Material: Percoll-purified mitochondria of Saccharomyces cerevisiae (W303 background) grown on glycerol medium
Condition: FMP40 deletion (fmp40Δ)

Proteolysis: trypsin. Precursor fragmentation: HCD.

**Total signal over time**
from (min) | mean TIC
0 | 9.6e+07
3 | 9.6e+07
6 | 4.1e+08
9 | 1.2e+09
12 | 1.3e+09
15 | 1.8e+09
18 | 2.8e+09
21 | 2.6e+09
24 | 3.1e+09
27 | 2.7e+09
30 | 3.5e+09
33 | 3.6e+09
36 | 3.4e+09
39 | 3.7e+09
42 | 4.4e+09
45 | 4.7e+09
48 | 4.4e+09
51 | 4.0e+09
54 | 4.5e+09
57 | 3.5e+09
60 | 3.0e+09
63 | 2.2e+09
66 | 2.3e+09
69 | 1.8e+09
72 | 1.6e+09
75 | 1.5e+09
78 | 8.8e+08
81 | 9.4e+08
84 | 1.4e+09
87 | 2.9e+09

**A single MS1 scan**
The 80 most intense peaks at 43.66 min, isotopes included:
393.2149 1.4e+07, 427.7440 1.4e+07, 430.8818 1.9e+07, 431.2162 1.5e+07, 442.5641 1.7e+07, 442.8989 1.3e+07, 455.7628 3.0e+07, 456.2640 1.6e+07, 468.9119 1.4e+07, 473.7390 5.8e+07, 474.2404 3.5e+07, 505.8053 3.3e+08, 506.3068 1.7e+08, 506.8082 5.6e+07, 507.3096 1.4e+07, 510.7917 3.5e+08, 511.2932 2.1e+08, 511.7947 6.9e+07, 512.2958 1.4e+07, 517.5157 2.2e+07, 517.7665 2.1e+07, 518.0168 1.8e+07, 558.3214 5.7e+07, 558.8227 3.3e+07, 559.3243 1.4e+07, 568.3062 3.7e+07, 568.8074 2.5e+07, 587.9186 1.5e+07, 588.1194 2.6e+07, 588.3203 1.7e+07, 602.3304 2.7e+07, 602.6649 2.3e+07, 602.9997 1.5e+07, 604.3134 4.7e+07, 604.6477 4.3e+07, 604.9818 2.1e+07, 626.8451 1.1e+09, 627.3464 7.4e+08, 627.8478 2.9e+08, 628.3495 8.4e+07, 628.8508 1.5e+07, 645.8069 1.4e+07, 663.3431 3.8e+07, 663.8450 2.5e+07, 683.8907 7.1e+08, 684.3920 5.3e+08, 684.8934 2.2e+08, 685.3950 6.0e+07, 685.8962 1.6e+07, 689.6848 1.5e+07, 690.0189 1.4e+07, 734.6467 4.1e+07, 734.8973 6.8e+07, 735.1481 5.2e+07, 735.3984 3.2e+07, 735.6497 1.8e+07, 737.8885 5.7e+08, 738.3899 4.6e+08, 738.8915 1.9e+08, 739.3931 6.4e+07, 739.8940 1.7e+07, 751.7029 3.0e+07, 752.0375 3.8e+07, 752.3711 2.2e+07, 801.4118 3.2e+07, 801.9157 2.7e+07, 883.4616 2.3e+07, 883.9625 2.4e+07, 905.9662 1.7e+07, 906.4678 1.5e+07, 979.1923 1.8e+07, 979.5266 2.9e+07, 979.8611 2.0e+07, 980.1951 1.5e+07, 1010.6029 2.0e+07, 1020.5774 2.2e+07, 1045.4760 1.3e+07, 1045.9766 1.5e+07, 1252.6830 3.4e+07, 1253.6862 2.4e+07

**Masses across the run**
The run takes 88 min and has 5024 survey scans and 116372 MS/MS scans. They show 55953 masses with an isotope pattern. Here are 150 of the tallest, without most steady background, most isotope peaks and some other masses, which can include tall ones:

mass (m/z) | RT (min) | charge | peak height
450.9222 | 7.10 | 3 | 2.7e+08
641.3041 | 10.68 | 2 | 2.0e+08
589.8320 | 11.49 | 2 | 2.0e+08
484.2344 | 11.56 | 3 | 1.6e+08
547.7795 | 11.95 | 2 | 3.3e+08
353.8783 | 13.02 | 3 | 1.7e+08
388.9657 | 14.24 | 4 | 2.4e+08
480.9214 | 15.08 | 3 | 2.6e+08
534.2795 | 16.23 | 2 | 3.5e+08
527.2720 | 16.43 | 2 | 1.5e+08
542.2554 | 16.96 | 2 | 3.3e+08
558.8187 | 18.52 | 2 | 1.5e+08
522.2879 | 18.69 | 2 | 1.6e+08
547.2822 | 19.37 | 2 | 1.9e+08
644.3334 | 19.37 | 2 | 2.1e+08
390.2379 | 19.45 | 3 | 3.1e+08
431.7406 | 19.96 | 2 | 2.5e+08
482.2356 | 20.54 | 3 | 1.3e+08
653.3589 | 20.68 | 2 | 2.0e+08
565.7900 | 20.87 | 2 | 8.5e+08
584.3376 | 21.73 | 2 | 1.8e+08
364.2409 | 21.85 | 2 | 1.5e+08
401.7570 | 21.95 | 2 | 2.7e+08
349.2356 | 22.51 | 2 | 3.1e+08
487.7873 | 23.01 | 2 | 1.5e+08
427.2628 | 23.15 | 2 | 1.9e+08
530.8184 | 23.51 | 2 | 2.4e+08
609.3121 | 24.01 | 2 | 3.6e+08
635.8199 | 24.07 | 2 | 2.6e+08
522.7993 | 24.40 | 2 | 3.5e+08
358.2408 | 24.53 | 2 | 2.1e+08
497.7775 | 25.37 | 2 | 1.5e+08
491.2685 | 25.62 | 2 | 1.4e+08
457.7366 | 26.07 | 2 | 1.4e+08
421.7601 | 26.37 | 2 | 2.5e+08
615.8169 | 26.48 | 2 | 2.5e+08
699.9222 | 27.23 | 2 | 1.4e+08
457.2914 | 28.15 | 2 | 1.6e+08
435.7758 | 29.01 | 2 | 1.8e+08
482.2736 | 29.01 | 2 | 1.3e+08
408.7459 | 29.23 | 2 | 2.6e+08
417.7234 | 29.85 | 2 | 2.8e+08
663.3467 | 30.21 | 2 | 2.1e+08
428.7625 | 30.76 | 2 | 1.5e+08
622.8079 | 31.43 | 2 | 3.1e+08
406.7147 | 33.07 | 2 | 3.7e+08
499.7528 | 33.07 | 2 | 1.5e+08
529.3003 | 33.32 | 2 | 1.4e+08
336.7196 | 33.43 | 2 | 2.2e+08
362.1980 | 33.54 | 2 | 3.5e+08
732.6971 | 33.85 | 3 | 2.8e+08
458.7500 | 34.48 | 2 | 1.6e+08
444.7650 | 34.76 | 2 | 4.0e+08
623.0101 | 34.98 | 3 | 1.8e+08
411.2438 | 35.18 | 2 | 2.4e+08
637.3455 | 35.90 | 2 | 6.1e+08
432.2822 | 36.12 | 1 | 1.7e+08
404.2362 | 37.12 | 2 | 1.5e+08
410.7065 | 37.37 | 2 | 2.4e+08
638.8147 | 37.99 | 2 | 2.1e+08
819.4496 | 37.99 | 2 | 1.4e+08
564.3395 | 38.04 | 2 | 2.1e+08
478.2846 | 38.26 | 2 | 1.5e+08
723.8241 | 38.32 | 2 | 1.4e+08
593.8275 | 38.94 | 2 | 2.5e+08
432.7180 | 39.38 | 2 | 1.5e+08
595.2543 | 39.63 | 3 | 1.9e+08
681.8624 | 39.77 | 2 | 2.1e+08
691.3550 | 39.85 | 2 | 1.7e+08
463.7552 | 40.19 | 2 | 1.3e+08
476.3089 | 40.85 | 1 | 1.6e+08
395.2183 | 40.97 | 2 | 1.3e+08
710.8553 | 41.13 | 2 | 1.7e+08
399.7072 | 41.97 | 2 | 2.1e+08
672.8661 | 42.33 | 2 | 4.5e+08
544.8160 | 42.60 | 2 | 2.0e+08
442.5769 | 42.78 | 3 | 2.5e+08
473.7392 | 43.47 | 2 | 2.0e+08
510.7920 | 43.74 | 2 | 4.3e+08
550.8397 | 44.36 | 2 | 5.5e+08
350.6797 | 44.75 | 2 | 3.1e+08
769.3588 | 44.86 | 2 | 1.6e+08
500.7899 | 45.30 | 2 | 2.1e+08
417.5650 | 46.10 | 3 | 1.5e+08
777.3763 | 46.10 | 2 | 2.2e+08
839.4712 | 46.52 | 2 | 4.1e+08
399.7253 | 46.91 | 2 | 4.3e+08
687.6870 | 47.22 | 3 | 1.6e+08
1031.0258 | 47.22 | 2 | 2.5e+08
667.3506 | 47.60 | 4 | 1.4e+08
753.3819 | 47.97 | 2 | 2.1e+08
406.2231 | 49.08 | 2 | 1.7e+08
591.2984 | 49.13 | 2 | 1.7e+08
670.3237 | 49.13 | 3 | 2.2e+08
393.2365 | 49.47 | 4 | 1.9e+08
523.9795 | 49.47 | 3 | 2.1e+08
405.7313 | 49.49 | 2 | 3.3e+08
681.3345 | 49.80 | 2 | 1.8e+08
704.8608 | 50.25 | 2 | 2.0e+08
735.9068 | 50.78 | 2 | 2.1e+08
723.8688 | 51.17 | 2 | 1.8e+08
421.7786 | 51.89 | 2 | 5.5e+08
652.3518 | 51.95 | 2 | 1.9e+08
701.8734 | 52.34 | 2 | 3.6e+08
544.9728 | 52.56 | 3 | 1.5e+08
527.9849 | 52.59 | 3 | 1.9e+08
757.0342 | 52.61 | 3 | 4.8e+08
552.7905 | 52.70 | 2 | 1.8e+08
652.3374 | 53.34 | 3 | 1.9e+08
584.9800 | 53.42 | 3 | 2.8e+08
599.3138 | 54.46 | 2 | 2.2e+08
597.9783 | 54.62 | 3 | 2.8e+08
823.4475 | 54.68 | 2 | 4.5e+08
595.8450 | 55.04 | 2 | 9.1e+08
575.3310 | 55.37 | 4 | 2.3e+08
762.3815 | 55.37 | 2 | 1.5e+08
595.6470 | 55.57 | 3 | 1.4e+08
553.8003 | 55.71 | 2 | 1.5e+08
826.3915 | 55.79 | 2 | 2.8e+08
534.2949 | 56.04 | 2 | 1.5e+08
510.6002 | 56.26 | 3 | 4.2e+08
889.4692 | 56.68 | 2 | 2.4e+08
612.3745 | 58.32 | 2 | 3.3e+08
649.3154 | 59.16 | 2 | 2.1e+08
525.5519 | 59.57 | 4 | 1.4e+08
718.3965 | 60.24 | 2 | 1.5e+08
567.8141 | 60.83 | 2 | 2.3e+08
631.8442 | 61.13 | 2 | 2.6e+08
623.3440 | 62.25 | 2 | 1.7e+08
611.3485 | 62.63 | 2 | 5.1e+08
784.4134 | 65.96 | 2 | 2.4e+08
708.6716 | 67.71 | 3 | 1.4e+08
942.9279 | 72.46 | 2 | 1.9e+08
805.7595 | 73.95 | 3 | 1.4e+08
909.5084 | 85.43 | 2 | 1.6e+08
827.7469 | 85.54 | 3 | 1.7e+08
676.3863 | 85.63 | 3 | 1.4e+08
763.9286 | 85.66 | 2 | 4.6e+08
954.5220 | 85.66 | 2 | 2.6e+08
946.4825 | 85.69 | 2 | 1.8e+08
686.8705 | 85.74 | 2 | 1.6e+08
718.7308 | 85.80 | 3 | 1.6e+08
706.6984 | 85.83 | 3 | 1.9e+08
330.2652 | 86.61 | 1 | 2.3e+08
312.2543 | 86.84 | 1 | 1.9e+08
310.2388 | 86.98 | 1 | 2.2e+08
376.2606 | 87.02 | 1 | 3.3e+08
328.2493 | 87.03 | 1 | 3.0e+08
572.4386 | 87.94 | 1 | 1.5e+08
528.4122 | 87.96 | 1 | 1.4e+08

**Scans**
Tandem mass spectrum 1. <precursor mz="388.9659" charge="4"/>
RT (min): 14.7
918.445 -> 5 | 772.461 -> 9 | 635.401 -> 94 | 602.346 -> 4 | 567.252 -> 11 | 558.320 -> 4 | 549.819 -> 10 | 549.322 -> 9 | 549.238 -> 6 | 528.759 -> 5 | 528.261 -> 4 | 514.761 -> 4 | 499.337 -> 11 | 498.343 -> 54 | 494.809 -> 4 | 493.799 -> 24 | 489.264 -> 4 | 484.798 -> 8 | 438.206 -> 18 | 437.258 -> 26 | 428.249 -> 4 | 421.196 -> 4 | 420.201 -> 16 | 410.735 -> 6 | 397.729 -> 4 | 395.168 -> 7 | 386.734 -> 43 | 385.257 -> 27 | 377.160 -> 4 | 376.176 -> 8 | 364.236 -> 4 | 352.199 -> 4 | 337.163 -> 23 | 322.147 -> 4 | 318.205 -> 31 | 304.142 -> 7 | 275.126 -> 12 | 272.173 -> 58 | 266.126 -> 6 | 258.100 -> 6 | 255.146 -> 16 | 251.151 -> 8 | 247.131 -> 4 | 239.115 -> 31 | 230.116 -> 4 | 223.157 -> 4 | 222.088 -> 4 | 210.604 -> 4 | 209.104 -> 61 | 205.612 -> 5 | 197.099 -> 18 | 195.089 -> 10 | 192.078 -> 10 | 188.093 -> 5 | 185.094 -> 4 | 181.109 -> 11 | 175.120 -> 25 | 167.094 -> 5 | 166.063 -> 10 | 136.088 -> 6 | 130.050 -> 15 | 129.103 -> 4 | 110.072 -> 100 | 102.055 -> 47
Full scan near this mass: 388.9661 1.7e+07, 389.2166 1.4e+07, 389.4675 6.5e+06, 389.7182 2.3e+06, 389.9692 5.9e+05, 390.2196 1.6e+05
Assigned peaks:
  102.055 immonium E
  110.072 immonium H
  175.120 y1
  181.109 a2
  209.104 b2
  210.604 b4-H2O²⁺
  223.157 int(HL-CO)
  230.116 int(QT)
  239.115 int(TH)
  251.151 int(HL)
  255.146 y2-NH3
  266.126 int(HQ)
  272.173 y2
  275.126 b5-H2O²⁺
  318.205 y5²⁺
  337.163 b3
  352.199 int(LTH)
  364.236 int(HLL)
  376.176 int(THH)
  385.257 y3
  386.734 y6²⁺
  420.201 b4-H2O
  428.249 y7-H2O²⁺
  437.258 y7²⁺
  438.206 b4
  484.798 y8-H2O²⁺
  493.799 y8²⁺
  498.343 y4
  528.261 b9²⁺
  549.238 b5-H2O
  549.322 y9-H2O²⁺
  549.819 y9-H2O²⁺ 13C
  558.320 y9²⁺
  567.252 b5
  635.401 y5
  772.461 y6
  918.445 b8
Peptide call: AHQTELTHHLLPR - near certain

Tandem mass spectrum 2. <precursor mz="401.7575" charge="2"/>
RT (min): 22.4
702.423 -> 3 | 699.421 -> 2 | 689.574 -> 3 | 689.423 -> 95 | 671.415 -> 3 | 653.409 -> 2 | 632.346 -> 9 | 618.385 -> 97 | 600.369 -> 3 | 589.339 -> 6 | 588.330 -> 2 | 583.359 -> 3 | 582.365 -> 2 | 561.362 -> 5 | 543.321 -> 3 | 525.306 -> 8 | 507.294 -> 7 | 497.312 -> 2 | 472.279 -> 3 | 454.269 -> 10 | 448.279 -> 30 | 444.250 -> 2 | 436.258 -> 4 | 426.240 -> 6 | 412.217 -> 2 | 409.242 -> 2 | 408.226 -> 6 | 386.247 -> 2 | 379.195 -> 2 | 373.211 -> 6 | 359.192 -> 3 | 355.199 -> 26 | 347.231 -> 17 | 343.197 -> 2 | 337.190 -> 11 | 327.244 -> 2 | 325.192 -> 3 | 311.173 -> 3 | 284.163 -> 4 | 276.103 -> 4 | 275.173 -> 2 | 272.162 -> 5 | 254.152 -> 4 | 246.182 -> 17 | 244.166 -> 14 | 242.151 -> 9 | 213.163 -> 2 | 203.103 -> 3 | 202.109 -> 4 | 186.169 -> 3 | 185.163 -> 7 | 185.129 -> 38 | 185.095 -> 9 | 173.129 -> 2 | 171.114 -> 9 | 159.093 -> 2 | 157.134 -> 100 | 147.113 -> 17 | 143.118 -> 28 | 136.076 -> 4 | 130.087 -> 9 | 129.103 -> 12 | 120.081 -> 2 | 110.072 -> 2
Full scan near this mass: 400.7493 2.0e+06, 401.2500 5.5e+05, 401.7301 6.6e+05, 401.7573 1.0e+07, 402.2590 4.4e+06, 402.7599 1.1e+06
Assigned peaks:
  129.103 y1-H2O
  130.087 y1-NH3
  143.118 int(GI-CO)
  147.113 y1
  157.134 a2
  171.114 int(GI)
  185.129 b2
  203.103 int(TT)
  242.151 b3
  246.182 y2
  254.152 int(GIT-H2O)
  272.162 int(GIT)
  343.197 int(AGIT)
  347.231 y3
  373.211 int(GITT)
  448.279 y4
  561.362 y5
  600.369 y6-H2O
  618.385 y6
  671.415 y7-H2O
  689.423 y7
Peptide call: LAGITTVK - near certain

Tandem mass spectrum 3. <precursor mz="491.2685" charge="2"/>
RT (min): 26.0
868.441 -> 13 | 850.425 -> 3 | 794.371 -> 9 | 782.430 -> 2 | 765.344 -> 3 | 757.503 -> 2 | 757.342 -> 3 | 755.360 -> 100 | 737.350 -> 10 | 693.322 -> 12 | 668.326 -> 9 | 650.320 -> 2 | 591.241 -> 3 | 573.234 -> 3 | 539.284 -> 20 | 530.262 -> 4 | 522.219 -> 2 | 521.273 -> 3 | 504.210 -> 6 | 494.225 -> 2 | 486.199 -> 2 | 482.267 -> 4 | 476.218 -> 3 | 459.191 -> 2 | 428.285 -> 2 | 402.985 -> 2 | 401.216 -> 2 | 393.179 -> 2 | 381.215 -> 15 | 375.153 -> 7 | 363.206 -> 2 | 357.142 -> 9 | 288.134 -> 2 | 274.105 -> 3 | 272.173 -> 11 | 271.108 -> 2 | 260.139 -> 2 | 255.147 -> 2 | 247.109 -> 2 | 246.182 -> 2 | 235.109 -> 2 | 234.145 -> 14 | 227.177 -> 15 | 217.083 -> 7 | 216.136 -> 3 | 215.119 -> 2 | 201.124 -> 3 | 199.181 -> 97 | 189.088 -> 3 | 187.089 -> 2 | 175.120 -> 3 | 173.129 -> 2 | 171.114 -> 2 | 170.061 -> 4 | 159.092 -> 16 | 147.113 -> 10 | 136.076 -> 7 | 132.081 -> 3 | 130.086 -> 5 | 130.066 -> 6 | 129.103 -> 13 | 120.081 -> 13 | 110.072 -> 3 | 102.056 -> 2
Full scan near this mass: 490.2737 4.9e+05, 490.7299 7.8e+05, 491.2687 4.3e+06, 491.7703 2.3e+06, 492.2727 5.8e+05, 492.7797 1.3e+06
Assigned peaks:
  102.056 immonium E
  120.081 immonium F
  129.103 y1-H2O
  130.086 y1-NH3
  147.113 y1
  173.129 int(IS-CO)
  189.088 int(SE-CO)
  199.181 a2
  201.124 int(IS)
  216.136 y2-H2O
  217.083 int(SE)
  227.177 b2
  234.145 y2
  235.109 int(FS)
  274.105 int(SEG)
  363.206 y3-H2O
  375.153 int(SEGT)
  381.215 y3
  393.179 int(GTFS)
  482.267 y4
  521.273 y5-H2O
  539.284 y5
  650.320 y6-H2O
  668.326 y6
  737.350 y7-H2O
  755.360 y7
  850.425 y8-H2O
  868.441 y8
Peptide call: LISEGTFSK - near certain
Likely co-fragmented peptide: WTYEEPR, charge 2, m/z 490.73; its peaks: y1 175.120, y2 272.173, b2 288.134, y3 401.216, y4 530.262, y5 693.322, y6 794.371

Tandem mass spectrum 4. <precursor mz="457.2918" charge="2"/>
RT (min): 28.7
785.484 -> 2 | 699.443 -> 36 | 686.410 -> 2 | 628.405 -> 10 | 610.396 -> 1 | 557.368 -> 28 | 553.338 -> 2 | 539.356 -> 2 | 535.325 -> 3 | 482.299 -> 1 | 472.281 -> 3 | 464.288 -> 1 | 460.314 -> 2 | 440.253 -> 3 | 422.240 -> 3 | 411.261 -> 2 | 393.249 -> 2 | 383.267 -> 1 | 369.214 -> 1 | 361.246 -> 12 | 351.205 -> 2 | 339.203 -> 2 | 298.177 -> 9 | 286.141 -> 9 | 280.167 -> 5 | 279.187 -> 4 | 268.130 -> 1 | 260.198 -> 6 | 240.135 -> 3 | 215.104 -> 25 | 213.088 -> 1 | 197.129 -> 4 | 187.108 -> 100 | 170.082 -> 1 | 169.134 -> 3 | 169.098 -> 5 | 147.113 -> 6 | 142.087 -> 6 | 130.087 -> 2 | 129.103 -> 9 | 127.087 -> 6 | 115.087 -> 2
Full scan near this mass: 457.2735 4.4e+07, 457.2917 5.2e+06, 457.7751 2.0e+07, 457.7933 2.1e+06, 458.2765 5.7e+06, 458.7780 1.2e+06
Assigned peaks:
  129.103 y1-H2O
  130.087 y1-NH3
  147.113 y1
  260.198 y2
  393.249 y7²⁺
  472.281 y4
  539.356 b5
  686.410 y6
  785.484 y7
Peptide call: KVTLPDLK - very likely

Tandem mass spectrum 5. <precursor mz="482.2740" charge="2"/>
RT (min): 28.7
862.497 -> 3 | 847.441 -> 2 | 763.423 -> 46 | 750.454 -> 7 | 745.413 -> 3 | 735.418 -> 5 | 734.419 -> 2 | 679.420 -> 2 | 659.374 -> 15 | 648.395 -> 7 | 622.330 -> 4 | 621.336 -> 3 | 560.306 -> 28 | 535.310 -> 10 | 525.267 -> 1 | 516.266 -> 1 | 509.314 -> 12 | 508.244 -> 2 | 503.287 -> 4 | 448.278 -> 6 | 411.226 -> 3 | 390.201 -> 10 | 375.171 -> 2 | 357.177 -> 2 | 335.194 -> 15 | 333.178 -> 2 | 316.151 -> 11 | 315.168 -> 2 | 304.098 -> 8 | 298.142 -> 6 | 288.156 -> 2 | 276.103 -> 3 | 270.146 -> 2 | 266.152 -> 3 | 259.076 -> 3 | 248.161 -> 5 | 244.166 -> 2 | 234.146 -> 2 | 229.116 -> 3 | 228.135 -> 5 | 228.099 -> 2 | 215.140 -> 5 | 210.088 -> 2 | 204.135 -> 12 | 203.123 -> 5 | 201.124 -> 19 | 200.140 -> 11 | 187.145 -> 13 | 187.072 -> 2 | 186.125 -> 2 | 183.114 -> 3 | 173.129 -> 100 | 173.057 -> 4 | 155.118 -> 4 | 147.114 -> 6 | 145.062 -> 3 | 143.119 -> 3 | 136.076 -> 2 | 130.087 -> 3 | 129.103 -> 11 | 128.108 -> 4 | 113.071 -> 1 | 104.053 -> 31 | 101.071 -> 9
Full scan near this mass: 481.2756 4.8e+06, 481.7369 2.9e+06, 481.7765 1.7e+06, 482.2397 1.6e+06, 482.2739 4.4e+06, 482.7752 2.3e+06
Assigned peaks:
  129.103 y1-H2O
  130.087 y1-NH3
  147.114 y1
  173.129 a2
  183.114 b2-H2O
  201.124 b2
  248.161 y2
  288.156 a3
  298.142 b3-H2O
  316.151 b3
  335.194 y3
  411.226 b4-H2O
  448.278 y4
  516.266 b5
  535.310 y5
  648.395 y6
  745.413 y7-H2O
  763.423 y7
  862.497 y8
Peptide call: TVDLSISTK - near certain

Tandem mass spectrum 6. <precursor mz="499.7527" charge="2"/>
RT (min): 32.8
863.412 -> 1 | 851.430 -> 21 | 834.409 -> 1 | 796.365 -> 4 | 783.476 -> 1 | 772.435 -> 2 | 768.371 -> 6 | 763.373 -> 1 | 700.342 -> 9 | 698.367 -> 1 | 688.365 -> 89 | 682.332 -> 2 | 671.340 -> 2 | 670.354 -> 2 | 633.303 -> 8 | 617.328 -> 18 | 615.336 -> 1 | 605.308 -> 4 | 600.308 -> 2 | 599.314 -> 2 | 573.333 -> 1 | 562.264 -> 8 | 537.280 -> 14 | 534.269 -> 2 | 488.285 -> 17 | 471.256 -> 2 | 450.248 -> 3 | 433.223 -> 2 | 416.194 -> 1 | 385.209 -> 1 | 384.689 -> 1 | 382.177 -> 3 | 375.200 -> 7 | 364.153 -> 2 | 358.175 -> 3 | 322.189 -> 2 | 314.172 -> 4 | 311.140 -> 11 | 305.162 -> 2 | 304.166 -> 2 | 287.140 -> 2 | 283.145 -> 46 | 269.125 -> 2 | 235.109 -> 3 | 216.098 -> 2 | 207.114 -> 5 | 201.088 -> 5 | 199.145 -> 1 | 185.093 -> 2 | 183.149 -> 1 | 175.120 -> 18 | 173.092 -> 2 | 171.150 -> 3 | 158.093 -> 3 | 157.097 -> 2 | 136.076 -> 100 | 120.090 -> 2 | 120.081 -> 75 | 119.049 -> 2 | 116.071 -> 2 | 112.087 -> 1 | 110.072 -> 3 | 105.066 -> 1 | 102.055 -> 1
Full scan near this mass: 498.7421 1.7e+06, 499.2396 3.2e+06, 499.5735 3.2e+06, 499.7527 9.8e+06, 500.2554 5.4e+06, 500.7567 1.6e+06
Assigned peaks:
  102.055 immonium E
  112.087 immonium R-NH3
  120.081 immonium F
  136.076 immonium Y
  158.093 y1-NH3
  173.092 int(AE-CO)
  175.120 y1
  201.088 int(AE)
  207.114 int(YA-CO)
  235.109 int(YA)
  283.145 a2
  304.166 y2
  311.140 b2
  314.172 int(AEL)
  358.175 y3-NH3
  364.153 int(YAE)
  375.200 y3
  382.177 b3
  385.209 int(AELA)
  471.256 y4-NH3
  488.285 y4
  599.314 y5-H2O
  617.328 y5
  670.354 y6-H2O
  671.340 y6-NH3
  688.365 y6
  834.409 y7-NH3
  851.430 y7
Peptide call: FYAELAER - near certain
Likely co-fragmented peptide: FREEAYYSQFR, charge 3, m/z 499.24; its peaks: y2 322.189, b3 433.223, y3 450.248, y4 537.280, b4 562.264, b5 633.303, y5 700.342, b6 796.365, y6 863.412

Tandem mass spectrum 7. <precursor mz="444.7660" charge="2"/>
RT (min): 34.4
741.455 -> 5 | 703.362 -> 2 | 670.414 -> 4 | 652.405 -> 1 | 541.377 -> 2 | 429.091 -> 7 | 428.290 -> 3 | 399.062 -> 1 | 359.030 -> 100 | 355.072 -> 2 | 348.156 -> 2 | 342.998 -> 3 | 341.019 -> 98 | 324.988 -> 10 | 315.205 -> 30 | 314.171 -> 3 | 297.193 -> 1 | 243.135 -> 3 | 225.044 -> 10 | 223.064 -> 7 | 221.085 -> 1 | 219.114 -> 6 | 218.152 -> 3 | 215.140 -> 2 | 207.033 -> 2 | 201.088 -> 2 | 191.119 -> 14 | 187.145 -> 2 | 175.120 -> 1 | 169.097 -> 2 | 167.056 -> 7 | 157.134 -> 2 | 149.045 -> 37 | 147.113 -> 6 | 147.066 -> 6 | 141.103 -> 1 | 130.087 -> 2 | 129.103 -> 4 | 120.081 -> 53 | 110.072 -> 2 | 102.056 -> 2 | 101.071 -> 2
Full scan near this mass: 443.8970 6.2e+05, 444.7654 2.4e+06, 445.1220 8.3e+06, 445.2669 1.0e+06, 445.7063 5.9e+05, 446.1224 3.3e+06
Assigned peaks:
  102.056 immonium E
  120.081 immonium F
  129.103 y1-H2O
  130.087 y1-NH3
  147.113 y1
  191.119 a2
  218.152 y2
  219.114 b2
  297.193 y3-H2O
  314.171 int(AEI)
  315.205 y3
  348.156 b3
  428.290 y4
  541.377 y5
  652.405 y6-H2O
  670.414 y6
  741.455 y7
Peptide call: FAEIIPAK - near certain

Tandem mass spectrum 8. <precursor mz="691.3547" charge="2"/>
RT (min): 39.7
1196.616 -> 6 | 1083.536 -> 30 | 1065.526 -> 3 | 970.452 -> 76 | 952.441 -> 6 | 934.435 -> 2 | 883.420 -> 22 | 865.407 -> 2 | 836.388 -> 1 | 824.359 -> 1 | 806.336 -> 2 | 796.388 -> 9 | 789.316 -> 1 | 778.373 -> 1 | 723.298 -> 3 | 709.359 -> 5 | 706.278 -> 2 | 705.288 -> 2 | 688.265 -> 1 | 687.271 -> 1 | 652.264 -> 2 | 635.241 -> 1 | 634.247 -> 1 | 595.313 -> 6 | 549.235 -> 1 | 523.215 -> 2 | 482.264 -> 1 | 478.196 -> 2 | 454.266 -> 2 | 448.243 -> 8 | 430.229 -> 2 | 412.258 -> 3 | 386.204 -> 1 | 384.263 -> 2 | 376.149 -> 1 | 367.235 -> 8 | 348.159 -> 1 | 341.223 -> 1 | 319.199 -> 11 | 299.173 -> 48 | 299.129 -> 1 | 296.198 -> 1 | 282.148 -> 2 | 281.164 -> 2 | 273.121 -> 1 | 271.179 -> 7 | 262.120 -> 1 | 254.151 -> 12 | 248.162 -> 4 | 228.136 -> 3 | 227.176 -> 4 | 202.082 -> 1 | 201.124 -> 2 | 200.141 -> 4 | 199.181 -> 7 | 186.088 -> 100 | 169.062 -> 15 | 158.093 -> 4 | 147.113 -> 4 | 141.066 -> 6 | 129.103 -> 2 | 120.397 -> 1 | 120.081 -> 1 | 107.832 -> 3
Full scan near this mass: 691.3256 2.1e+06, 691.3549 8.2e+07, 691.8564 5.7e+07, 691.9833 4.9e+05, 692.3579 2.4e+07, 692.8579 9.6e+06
Assigned peaks:
  120.081 immonium F
  129.103 y1-H2O
  147.113 y1
  158.093 a2
  169.062 b2-NH3
  186.088 b2
  199.181 int(LL-CO)
  200.141 int(NL-CO)
  201.124 int(LS)
  202.082 int(SN)
  227.176 int(LL)
  228.136 int(NL)
  248.162 y2
  262.120 int(NF)
  271.179 a3
  281.164 b3-H2O
  282.148 b3-NH3
  299.173 b3
  319.199 y3
  341.223 int(NLL)
  348.159 int(FEA)
  376.149 int(SSSN)
  384.263 a4
  412.258 b4
  430.229 y4-H2O
  448.243 y4
  478.196 int(SNFE)
  482.264 b5-NH3
  595.313 y5
  709.359 y6
  778.373 y7-H2O
  796.388 y7
  865.407 y8-H2O
  883.420 y8
  952.441 y9-H2O
  970.452 y9
  1065.526 y10-H2O
  1083.536 y10
  1196.616 y11
Peptide call: ANLLSSSNFEATK - near certain

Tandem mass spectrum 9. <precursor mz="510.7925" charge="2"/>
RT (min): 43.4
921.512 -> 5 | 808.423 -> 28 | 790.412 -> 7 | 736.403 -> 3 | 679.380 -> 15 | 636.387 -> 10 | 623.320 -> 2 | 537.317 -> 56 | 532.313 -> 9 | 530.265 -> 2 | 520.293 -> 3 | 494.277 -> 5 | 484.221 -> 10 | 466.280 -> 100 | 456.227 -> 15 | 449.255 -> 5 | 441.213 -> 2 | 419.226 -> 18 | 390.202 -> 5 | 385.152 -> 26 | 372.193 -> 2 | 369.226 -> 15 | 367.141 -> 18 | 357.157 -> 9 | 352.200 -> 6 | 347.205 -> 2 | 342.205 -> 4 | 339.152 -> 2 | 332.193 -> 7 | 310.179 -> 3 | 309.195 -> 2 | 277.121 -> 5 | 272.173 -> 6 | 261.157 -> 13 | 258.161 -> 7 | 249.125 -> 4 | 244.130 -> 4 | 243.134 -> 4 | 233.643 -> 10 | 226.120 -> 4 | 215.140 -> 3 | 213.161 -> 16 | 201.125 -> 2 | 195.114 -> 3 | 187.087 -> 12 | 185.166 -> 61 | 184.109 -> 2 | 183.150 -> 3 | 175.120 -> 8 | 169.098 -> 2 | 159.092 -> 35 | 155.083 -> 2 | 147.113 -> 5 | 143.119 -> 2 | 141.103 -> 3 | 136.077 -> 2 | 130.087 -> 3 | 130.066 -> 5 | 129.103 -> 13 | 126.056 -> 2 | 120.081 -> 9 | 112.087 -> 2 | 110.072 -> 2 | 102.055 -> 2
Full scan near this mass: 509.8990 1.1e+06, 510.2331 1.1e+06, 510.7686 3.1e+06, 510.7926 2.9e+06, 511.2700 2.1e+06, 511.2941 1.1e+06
Assigned peaks:
  102.055 immonium E
  120.081 immonium F
  129.103 y1-H2O
  130.087 y1-NH3
  147.113 y1
  185.166 a2
  213.161 b2
  244.130 y2-NH3
  261.157 y2
  332.193 y3
  342.205 b3
  372.193 int(IEF-H2O)
  390.202 int(IEF)
  419.226 y4
  532.313 y5
  679.380 y6
  790.412 y7-H2O
  808.423 y7
  921.512 y8
Peptide call: VIEFLSANK - near certain

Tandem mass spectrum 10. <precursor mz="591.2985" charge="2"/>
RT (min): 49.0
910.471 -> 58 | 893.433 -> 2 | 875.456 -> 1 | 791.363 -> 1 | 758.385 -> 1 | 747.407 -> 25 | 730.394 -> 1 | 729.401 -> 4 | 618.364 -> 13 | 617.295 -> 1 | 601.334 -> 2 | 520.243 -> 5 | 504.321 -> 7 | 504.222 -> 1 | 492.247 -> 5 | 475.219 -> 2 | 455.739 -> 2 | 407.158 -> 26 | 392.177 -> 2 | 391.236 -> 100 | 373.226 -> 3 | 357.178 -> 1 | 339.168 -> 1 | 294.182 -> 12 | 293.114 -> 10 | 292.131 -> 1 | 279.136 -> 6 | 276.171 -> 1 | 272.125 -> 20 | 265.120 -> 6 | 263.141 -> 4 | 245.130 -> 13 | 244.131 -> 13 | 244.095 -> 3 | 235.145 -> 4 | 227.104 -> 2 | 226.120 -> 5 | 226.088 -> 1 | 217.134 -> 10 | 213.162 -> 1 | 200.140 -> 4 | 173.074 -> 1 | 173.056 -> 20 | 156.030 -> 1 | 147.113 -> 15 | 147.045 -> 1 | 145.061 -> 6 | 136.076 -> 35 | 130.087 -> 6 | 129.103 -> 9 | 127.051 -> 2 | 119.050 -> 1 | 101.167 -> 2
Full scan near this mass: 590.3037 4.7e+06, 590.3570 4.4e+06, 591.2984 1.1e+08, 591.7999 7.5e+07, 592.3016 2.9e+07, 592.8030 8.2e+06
Assigned peaks:
  129.103 y1-H2O
  130.087 y1-NH3
  136.076 immonium Y
  145.061 a2
  147.113 y1
  173.056 b2
  217.134 int(PF-CO)
  235.145 int(VY-CO)
  244.095 int(EN)
  244.131 a3
  245.130 int(PF)
  263.141 int(VY)
  265.120 int(YE-CO)
  272.125 b3
  276.171 y2-H2O
  293.114 int(YE)
  294.182 y2
  339.168 int(ENI-H2O)
  357.178 int(ENI)
  373.226 y3-H2O
  391.236 y3
  407.158 int(YEN)
  455.739 y7²⁺
  504.321 y4
  520.243 int(YENI)
  601.334 y5-NH3
  618.364 y5
  729.401 y6-H2O
  747.407 y6
  791.363 b7
  910.471 y7
Peptide call: DGVYENIPFK - near certain

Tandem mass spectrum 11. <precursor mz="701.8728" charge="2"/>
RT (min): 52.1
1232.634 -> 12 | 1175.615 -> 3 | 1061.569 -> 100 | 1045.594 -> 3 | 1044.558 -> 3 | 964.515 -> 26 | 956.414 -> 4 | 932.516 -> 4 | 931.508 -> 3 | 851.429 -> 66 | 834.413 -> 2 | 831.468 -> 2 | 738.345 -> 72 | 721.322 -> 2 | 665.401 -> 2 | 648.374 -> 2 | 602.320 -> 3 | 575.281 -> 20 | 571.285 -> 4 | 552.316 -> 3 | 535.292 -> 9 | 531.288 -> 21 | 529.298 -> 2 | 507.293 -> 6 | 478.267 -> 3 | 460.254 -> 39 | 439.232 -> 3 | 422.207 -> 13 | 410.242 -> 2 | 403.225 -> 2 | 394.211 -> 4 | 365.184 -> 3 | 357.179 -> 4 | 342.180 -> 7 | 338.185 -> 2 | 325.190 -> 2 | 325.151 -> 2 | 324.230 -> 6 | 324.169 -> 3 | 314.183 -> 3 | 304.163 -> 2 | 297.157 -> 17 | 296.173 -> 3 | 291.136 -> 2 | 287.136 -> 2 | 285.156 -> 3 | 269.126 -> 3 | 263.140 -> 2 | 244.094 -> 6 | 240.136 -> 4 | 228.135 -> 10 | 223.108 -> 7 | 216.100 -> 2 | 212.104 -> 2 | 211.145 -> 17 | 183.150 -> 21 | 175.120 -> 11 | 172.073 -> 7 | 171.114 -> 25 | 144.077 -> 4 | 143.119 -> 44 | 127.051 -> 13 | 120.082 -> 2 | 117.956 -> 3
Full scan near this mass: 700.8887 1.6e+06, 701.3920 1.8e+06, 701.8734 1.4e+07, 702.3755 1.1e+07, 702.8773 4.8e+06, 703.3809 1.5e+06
Assigned peaks:
  143.119 a2
  144.077 int(GN-CO)
  171.114 b2
  172.073 int(GN)
  175.120 y1
  183.150 int(PL-CO)
  211.145 int(PL)
  212.104 int(NP)
  228.135 b3
  269.126 int(GNP)
  285.156 int(LGN)
  287.136 y2-NH3
  304.163 y2
  314.183 a4
  324.169 b4-H2O
  324.230 int(PLL)
  325.151 b4-NH3
  325.190 int(NPL)
  342.180 b4
  422.207 b5-NH3
  439.232 b5
  460.254 y4
  531.288 y9²⁺
  535.292 b6-NH3
  552.316 b6
  575.281 y5
  602.320 int(PLLYD)
  648.374 b7-NH3
  665.401 b7
  721.322 y6-NH3
  738.345 y6
  851.429 y7
  964.515 y8
  1061.569 y9
  1175.615 y10
  1232.634 y11
Peptide call: GLGNPLLYDGVER - near certain

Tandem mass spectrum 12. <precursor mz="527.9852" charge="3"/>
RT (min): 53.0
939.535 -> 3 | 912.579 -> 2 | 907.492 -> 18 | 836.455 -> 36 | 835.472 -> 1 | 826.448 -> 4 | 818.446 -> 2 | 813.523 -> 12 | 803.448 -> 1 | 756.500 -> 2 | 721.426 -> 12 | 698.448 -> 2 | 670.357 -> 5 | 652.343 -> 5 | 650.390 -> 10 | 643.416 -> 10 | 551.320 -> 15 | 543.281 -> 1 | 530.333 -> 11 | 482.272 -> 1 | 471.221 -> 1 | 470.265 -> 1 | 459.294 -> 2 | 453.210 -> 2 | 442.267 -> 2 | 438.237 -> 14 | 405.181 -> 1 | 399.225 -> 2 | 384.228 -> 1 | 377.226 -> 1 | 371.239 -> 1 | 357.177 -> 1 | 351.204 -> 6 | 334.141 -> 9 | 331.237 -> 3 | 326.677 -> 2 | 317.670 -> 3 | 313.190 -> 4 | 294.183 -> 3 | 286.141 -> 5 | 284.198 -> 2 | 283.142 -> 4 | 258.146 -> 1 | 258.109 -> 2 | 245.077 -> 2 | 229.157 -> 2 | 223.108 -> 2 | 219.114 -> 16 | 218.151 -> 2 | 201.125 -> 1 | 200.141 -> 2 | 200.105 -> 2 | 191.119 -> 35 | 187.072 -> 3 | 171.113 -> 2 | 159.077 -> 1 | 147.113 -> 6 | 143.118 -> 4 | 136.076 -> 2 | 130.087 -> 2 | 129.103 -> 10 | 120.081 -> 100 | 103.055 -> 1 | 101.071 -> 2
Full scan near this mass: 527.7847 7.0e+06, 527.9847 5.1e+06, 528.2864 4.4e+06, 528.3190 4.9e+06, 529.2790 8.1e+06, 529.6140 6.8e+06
Assigned peaks:
  101.071 immonium Q
  129.103 y1-H2O
  130.087 y1-NH3
  147.113 y1
  200.141 b2
  201.125 y2-NH3
  218.151 y2
  326.677 b7-H2O²⁺
  331.237 y3
  442.267 y4-NH3
  459.294 y4
  470.265 b10²⁺
  482.272 b5
  530.333 y5
  643.416 y6
  652.343 b7-H2O
  670.357 b7
  756.500 y7
  813.523 y8
  826.448 b9
  912.579 y9
  939.535 b10
Peptide call: KAPGQSTVGLLAQLAK - near certain

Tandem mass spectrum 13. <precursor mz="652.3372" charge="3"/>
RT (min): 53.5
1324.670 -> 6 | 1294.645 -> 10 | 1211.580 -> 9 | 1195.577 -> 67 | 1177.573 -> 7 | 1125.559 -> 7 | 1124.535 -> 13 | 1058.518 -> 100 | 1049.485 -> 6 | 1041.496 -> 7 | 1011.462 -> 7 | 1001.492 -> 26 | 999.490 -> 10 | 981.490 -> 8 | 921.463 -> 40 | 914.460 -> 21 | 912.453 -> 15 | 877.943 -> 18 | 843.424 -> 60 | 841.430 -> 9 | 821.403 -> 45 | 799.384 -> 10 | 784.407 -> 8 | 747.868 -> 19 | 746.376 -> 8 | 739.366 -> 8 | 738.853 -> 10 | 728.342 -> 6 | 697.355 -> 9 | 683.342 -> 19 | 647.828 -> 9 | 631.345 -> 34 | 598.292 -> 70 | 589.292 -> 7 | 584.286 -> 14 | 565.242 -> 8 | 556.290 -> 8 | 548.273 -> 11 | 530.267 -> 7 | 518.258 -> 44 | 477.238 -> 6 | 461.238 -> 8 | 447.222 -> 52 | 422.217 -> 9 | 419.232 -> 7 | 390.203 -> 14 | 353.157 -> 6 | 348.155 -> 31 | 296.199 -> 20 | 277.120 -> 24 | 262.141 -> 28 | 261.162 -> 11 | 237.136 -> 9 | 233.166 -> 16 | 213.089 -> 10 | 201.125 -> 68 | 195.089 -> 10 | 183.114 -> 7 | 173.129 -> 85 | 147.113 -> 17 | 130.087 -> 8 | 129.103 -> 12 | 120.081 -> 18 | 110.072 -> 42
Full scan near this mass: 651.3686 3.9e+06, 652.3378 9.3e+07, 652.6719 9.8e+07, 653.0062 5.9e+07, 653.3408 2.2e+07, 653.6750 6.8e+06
Assigned peaks:
  110.072 immonium H
  120.081 immonium F
  129.103 y1-H2O
  130.087 y1-NH3
  147.113 y1
  173.129 a2
  183.114 b2-H2O
  195.089 int(HG)
  201.125 b2
  213.089 int(PD)
  233.166 int(IF-CO)
  237.136 int(VH)
  261.162 int(IF)
  262.141 y2
  277.120 int(FE)
  296.199 b3-H2O
  348.155 int(FEA)
  353.157 int(HGSA)
  390.203 y3
  422.217 y8²⁺
  447.222 y4
  477.238 int(SIFE)
  518.258 y5
  589.292 y12-H2O²⁺
  598.292 y12²⁺
  631.345 y6
  647.828 y13²⁺
  683.342 y14²⁺
  738.853 y15-H2O²⁺
  746.376 y7
  747.868 y15²⁺
  821.403 y16²⁺
  843.424 y8
  877.943 y17²⁺
  912.453 y18-H2O²⁺
  914.460 y9
  921.463 y18²⁺
  1001.492 y10
  1041.496 y11-NH3
  1058.518 y11
  1177.573 y12-H2O
  1195.577 y12
  1294.645 y13
  1324.670 b13
Peptide call: ISIFEAVHGSAPDIAGQDK - near certain

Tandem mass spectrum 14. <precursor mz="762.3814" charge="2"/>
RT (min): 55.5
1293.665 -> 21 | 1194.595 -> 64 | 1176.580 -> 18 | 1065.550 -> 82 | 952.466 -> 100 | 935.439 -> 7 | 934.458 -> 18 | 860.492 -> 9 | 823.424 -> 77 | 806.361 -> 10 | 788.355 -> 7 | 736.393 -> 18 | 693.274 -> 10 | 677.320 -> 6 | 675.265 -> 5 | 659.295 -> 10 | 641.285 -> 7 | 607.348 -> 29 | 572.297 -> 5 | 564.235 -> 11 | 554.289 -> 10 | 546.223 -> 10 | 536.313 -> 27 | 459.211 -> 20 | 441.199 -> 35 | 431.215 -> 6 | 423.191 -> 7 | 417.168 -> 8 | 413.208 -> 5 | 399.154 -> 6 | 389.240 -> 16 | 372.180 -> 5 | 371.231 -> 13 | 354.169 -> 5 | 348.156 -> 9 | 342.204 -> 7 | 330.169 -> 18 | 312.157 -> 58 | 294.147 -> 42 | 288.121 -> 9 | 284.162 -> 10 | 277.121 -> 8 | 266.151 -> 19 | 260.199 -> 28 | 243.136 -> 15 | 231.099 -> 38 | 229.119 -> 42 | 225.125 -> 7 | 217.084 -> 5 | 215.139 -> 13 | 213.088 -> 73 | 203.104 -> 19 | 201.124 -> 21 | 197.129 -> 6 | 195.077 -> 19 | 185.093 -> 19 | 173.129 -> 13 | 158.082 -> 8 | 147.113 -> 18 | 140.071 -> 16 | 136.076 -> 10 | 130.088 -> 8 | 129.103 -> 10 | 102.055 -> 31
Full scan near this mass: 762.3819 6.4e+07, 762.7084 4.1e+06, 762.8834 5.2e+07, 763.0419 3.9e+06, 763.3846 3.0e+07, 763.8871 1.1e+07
Assigned peaks:
  102.055 a1
  129.103 y1-H2O
  130.088 y1-NH3
  147.113 y1
  173.129 int(TV-CO)
  201.124 int(TV)
  203.104 a2
  213.088 b2-H2O
  215.139 int(EL-CO)
  217.084 int(ES)
  225.125 int(EL-H2O)
  229.119 int(VE)
  231.099 b2
  243.136 int(EL)
  260.199 y2
  277.121 int(FE)
  288.121 int(SEA)
  312.157 b3-H2O
  330.169 b3
  342.204 int(VEL)
  348.156 int(EAF)
  354.169 int(ELE-H2O)
  371.231 y3-H2O
  372.180 int(ELE)
  389.240 y3
  431.215 a4
  441.199 b4-H2O
  459.211 b4
  536.313 y4
  554.289 b5-H2O
  572.297 b5
  607.348 y5
  736.393 y6
  823.424 y7
  934.458 y8-H2O
  935.439 y8-NH3
  952.466 y8
  1065.550 y9
  1176.580 y10-H2O
  1194.595 y10
  1293.665 y11
Peptide call: ETVELESEAFELK - near certain

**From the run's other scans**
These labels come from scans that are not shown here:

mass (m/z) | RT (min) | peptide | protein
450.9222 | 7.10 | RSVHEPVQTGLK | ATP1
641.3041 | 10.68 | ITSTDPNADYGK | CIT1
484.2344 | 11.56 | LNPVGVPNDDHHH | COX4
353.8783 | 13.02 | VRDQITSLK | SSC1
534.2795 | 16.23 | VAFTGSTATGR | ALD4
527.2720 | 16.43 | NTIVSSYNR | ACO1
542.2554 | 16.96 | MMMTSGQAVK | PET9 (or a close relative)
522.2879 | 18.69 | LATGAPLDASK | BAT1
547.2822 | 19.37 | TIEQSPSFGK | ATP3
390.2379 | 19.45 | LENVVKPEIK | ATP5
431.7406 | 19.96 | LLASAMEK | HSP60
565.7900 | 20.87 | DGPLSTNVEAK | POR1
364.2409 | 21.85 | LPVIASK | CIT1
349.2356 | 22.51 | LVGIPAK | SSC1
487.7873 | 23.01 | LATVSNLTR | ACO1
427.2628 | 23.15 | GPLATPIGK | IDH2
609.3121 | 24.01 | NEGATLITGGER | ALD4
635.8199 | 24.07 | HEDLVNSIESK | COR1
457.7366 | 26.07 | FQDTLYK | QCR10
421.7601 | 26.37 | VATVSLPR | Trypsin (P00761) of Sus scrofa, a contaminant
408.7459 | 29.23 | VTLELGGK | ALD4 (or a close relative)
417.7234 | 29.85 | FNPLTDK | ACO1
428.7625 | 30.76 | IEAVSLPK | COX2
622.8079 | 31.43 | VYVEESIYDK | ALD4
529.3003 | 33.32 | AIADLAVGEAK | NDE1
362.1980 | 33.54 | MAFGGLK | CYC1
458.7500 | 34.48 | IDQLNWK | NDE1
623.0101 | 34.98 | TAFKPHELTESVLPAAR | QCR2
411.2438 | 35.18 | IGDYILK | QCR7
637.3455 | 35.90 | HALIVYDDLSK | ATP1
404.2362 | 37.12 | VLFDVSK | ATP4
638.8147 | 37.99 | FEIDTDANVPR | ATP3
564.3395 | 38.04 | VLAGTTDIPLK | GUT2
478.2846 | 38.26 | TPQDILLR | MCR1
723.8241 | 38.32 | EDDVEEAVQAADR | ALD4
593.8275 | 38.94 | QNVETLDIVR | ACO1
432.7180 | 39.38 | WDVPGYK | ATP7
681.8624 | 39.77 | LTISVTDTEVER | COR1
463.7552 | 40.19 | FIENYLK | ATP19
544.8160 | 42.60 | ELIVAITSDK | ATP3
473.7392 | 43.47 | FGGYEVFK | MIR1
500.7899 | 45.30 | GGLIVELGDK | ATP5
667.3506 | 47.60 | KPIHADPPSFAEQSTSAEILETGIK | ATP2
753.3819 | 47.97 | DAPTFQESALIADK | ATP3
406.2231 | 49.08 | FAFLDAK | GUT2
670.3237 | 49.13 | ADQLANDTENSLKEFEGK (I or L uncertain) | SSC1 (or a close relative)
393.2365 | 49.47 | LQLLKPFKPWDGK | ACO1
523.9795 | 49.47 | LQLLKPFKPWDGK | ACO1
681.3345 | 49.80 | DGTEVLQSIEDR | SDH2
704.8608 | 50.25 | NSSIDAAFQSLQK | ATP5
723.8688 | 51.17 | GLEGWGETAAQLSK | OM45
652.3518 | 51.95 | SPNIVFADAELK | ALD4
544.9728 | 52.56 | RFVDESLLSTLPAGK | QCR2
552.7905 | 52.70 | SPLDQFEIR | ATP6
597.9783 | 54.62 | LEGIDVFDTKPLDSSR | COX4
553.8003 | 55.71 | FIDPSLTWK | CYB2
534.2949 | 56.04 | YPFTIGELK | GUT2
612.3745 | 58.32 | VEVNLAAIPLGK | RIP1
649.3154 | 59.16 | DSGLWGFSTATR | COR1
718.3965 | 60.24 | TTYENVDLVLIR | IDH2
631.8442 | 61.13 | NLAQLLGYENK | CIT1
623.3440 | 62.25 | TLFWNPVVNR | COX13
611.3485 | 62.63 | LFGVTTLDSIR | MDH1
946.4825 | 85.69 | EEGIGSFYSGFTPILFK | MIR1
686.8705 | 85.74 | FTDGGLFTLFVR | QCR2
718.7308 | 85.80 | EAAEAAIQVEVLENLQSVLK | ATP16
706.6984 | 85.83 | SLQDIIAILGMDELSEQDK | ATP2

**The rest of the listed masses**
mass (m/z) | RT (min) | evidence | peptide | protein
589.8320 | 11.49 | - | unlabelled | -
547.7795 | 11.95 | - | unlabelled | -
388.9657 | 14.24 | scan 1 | AHQTELTHHLLPR | QCR7
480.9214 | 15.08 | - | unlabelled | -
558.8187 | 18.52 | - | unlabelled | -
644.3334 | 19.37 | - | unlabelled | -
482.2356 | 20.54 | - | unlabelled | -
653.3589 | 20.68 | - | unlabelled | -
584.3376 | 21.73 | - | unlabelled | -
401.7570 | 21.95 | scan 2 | LAGITTVK | ACO1
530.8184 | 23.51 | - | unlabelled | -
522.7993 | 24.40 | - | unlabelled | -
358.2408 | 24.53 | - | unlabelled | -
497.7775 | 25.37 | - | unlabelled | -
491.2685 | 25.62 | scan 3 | LISEGTFSK | KGD1
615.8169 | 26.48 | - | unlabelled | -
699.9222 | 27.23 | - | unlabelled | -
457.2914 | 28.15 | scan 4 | KVTLPDLK | SOD2
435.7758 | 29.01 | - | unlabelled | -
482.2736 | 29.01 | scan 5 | TVDLSISTK | ATP5
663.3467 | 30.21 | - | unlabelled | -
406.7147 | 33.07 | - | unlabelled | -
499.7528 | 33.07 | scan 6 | FYAELAER | COX9
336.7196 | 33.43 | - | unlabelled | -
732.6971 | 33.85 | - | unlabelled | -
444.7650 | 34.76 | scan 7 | FAEIIPAK | CIT1
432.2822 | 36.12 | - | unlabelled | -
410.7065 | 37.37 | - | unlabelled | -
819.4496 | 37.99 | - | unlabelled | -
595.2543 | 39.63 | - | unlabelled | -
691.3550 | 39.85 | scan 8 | ANLLSSSNFEATK | COR1
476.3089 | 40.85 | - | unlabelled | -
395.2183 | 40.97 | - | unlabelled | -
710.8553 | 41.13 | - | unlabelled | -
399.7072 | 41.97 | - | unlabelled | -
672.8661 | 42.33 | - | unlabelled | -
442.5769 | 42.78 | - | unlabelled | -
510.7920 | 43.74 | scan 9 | VIEFLSANK | HSP60
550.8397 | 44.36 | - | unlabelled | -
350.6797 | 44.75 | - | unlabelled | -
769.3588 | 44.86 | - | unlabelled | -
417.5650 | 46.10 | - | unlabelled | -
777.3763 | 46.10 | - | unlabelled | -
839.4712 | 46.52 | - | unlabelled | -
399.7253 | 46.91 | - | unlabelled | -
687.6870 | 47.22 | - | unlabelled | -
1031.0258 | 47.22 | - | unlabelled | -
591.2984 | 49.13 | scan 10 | DGVYENIPFK | COX8
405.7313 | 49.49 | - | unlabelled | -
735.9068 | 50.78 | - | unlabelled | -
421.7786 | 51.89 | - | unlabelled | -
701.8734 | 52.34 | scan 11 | GLGNPLLYDGVER | QCR2
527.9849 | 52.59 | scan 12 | KAPGQSTVGLLAQLAK | MIR1
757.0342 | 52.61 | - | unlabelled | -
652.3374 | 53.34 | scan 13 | ISIFEAVHGSAPDIAGQDK | IDH2
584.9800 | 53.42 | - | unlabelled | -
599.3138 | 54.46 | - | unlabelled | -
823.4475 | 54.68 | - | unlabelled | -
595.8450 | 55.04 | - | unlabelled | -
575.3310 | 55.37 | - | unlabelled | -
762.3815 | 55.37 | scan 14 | ETVELESEAFELK | ATP4
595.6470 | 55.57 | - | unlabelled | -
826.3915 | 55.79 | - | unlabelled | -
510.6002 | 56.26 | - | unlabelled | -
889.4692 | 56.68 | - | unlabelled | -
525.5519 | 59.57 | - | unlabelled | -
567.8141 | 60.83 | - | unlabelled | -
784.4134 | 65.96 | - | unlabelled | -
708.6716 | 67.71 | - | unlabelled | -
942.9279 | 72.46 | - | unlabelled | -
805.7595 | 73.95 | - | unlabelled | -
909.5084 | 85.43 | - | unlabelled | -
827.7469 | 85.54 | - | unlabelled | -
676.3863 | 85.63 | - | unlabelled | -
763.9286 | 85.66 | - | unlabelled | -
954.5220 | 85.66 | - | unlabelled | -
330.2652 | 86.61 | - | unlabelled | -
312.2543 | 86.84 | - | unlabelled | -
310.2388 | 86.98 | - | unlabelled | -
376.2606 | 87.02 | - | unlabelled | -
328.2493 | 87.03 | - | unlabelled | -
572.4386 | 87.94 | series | likely a PEG-type polymer or detergent, one of a series with steps of C2H4O | -
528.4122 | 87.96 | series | likely a PEG-type polymer or detergent, one of a series with steps of C2H4O | -

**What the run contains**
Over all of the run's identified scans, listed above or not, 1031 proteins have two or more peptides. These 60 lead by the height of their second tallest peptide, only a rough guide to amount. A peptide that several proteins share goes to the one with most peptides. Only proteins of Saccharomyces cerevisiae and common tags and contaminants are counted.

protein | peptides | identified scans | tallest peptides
Non-selective voltage-gated ion channel 1 (POR1, P04840) | 52 | 691 | 1.7e+09 1.3e+09 1.2e+09
ATP synthase subunit beta, mitochondrial (ATP2, P00830) | 71 | 755 | 1.0e+09 9.0e+08 8.0e+08
ATP synthase subunit alpha, mitochondrial (ATP1, P07251) | 62 | 559 | 8.6e+08 8.0e+08 7.7e+08
ADP,ATP carrier protein 2 (PET9, P18239) | 31 | 349 | 6.2e+08 6.1e+08 4.0e+08
Import motor subunit, mitochondrial (SSC1, P0CS90) | 66 | 510 | 5.8e+08 5.7e+08 4.8e+08
Ketol-acid reductoisomerase, mitochondrial (ILV5, P06168) | 53 | 346 | 6.6e+08 5.6e+08 3.6e+08
Potassium-activated aldehyde dehydrogenase, mitochondrial (ALD4, P46367) | 60 | 275 | 7.1e+08 5.5e+08 4.4e+08
Heat shock protein 60, mitochondrial (HSP60, P19882) | 47 | 391 | 6.1e+08 5.2e+08 5.1e+08
Malate dehydrogenase, mitochondrial (MDH1, P17505) | 43 | 238 | 5.1e+08 4.0e+08 3.6e+08
Citrate synthase, mitochondrial (CIT1, P00890) | 53 | 370 | 4.0e+08 3.8e+08 3.7e+08
Aconitate hydratase, mitochondrial (ACO1, P19414) | 65 | 357 | 3.7e+08 3.7e+08 3.6e+08
Cytochrome c isoform 1 (CYC1, P00044) | 14 | 103 | 6.0e+08 3.5e+08 2.5e+08
Cytochrome b-c1 complex subunit 2, mitochondrial (QCR2, P07257) | 45 | 253 | 3.6e+08 3.3e+08 3.3e+08
Superoxide dismutase [Mn], mitochondrial (SOD2, P00447) | 19 | 126 | 3.2e+08 3.2e+08 3.1e+08
ATP synthase subunit 5, mitochondrial (ATP5, P09457) | 21 | 112 | 3.8e+08 3.1e+08 2.1e+08
10 kDa heat shock protein, mitochondrial (HSP10, P38910) | 10 | 58 | 3.7e+08 2.8e+08 2.8e+08
Cytochrome b-c1 complex subunit 1, mitochondrial (COR1, P07256) | 55 | 255 | 2.8e+08 2.7e+08 2.6e+08
Isocitrate dehydrogenase [NAD] subunit 1, mitochondrial (IDH1, P28834) | 27 | 143 | 2.8e+08 2.7e+08 2.4e+08
Mitochondrial phosphate carrier protein (MIR1, P23641) | 27 | 123 | 4.8e+08 2.7e+08 2.6e+08
Cytochrome b-c1 complex subunit Rieske, mitochondrial (RIP1, P08067) | 24 | 110 | 3.3e+08 2.7e+08 8.7e+07
Cytochrome b-c1 complex subunit 7, mitochondrial (QCR7, P00128) | 14 | 72 | 2.5e+08 2.4e+08 2.4e+08
Cytochrome c oxidase subunit 4, mitochondrial (COX4, P04037) | 17 | 62 | 2.8e+08 2.2e+08 1.6e+08
ATP synthase subunit gamma, mitochondrial (ATP3, P38077) | 23 | 95 | 2.1e+08 2.1e+08 2.0e+08
Acetyl-CoA hydrolase (ACH1, P32316) | 42 | 260 | 2.5e+08 2.0e+08 1.4e+08
2-isopropylmalate synthase (LEU4, P06208) | 40 | 169 | 2.7e+08 1.9e+08 1.6e+08
Isocitrate dehydrogenase [NAD] subunit 2, mitochondrial (IDH2, P28241) | 17 | 70 | 2.4e+08 1.9e+08 1.9e+08
Succinate--CoA ligase [ADP-forming] subunit alpha, mitochondrial (LSC1, P53598) | 28 | 120 | 1.8e+08 1.8e+08 1.4e+08
Succinate dehydrogenase [ubiquinone] iron-sulfur subunit, mitochondrial (SDH2, P21801) | 22 | 81 | 1.9e+08 1.8e+08 1.3e+08
2-oxoglutarate dehydrogenase, mitochondrial (KGD1, P20967) | 71 | 305 | 1.8e+08 1.7e+08 1.6e+08
Glycerol-3-phosphate dehydrogenase, mitochondrial (GUT2, P32191) | 54 | 264 | 2.1e+08 1.7e+08 1.5e+08
Succinate dehydrogenase [ubiquinone] flavoprotein subunit, mitochondrial (SDH1, Q00711) | 42 | 191 | 1.8e+08 1.6e+08 1.3e+08
Branched-chain-amino-acid aminotransferase, mitochondrial (BAT1, P38891) | 36 | 114 | 1.6e+08 1.6e+08 1.3e+08
Protein MMF1, mitochondrial (MMF1, P40185) | 8 | 47 | 1.9e+08 1.6e+08 1.5e+08
ATP synthase subunit d, mitochondrial (ATP7, P30902) | 20 | 78 | 2.3e+08 1.5e+08 1.3e+08
Pyruvate dehydrogenase E1 component subunit beta, mitochondrial (PDB1, P32473) | 24 | 77 | 1.7e+08 1.5e+08 1.3e+08
ATP synthase subunit 4, mitochondrial (ATP4, P05626) | 14 | 60 | 2.2e+08 1.5e+08 1.5e+08
ATP synthase subunit f, mitochondrial (ATP17, Q06405) | 7 | 39 | 2.3e+08 1.5e+08 1.2e+08
Cytochrome c oxidase subunit 2 (COX2, P00410) | 8 | 28 | 2.0e+08 1.5e+08 1.3e+08
Elongation factor Tu, mitochondrial (TUF1, P02992) | 40 | 214 | 1.8e+08 1.4e+08 1.3e+08
External NADH-ubiquinone oxidoreductase 1, mitochondrial (NDE1, P40215) | 46 | 134 | 1.6e+08 1.4e+08 1.3e+08
Dihydrolipoyllysine-residue acetyltransferase component of pyruvate dehydrogenase complex, mitochondrial (LAT1, P12695) | 24 | 91 | 1.7e+08 1.4e+08 1.3e+08
Dihydrolipoyl dehydrogenase, mitochondrial (LPD1, P09624) | 49 | 197 | 1.3e+08 1.3e+08 1.3e+08
Succinate--CoA ligase [ADP-forming] subunit beta, mitochondrial (LSC2, P53312) | 27 | 129 | 1.6e+08 1.3e+08 1.2e+08
L-lactate dehydrogenase (cytochrome) (CYB2, P00175) | 42 | 160 | 1.5e+08 1.2e+08 1.0e+08
Pyruvate dehydrogenase E1 component subunit alpha, mitochondrial (PDA1, P16387) | 27 | 148 | 1.6e+08 1.2e+08 9.5e+07
Mitochondrial outer membrane protein OM45 (OM45, P16547) | 43 | 144 | 1.8e+08 1.2e+08 1.2e+08
Dihydrolipoyllysine-residue succinyltransferase component of 2-oxoglutarate dehydrogenase complex, mitochondrial (KGD2, P19262) | 24 | 140 | 1.7e+08 1.2e+08 1.0e+08
Fumarate hydratase, mitochondrial (FUM1, P08417) | 30 | 127 | 1.6e+08 1.2e+08 1.1e+08
Peroxiredoxin PRX1, mitochondrial (PRX1, P34227) | 14 | 69 | 1.3e+08 1.2e+08 1.0e+08
Alcohol dehydrogenase 3, mitochondrial (ADH3, P07246) | 20 | 84 | 1.5e+08 1.1e+08 9.6e+07
Cytochrome c oxidase subunit 6, mitochondrial (COX6, P00427) | 10 | 46 | 2.1e+08 1.1e+08 1.1e+08
Trypsin (P00761, Sus scrofa), a common contaminant | 6 | 39 | 2.5e+08 1.1e+08 5.8e+07
Mitochondrial acidic protein MAM33 (MAM33, P40513) | 8 | 27 | 1.5e+08 1.1e+08 4.7e+07
ATP synthase subunit g, mitochondrial (ATP20, Q12233) | 6 | 26 | 1.5e+08 1.1e+08 7.2e+07
Rotenone-insensitive NADH-ubiquinone oxidoreductase, mitochondrial (NDI1, P32340) | 44 | 180 | 1.1e+08 1.0e+08 9.9e+07
Dihydroxy-acid dehydratase, mitochondrial (ILV3, P39522) | 40 | 179 | 1.1e+08 1.0e+08 8.9e+07
Acetolactate synthase catalytic subunit, mitochondrial (ILV2, P07342) | 46 | 178 | 1.1e+08 1.0e+08 9.2e+07
ATP synthase subunit delta, mitochondrial (ATP16, Q12165) | 8 | 26 | 1.6e+08 9.7e+07 6.3e+07
NADH-cytochrome b5 reductase 2 (MCR1, P36060) | 29 | 99 | 1.5e+08 9.0e+07 8.8e+07
Cytochrome c1, heme protein, mitochondrial (CYT1, P07143) | 14 | 87 | 1.5e+08 8.6e+07 8.6e+07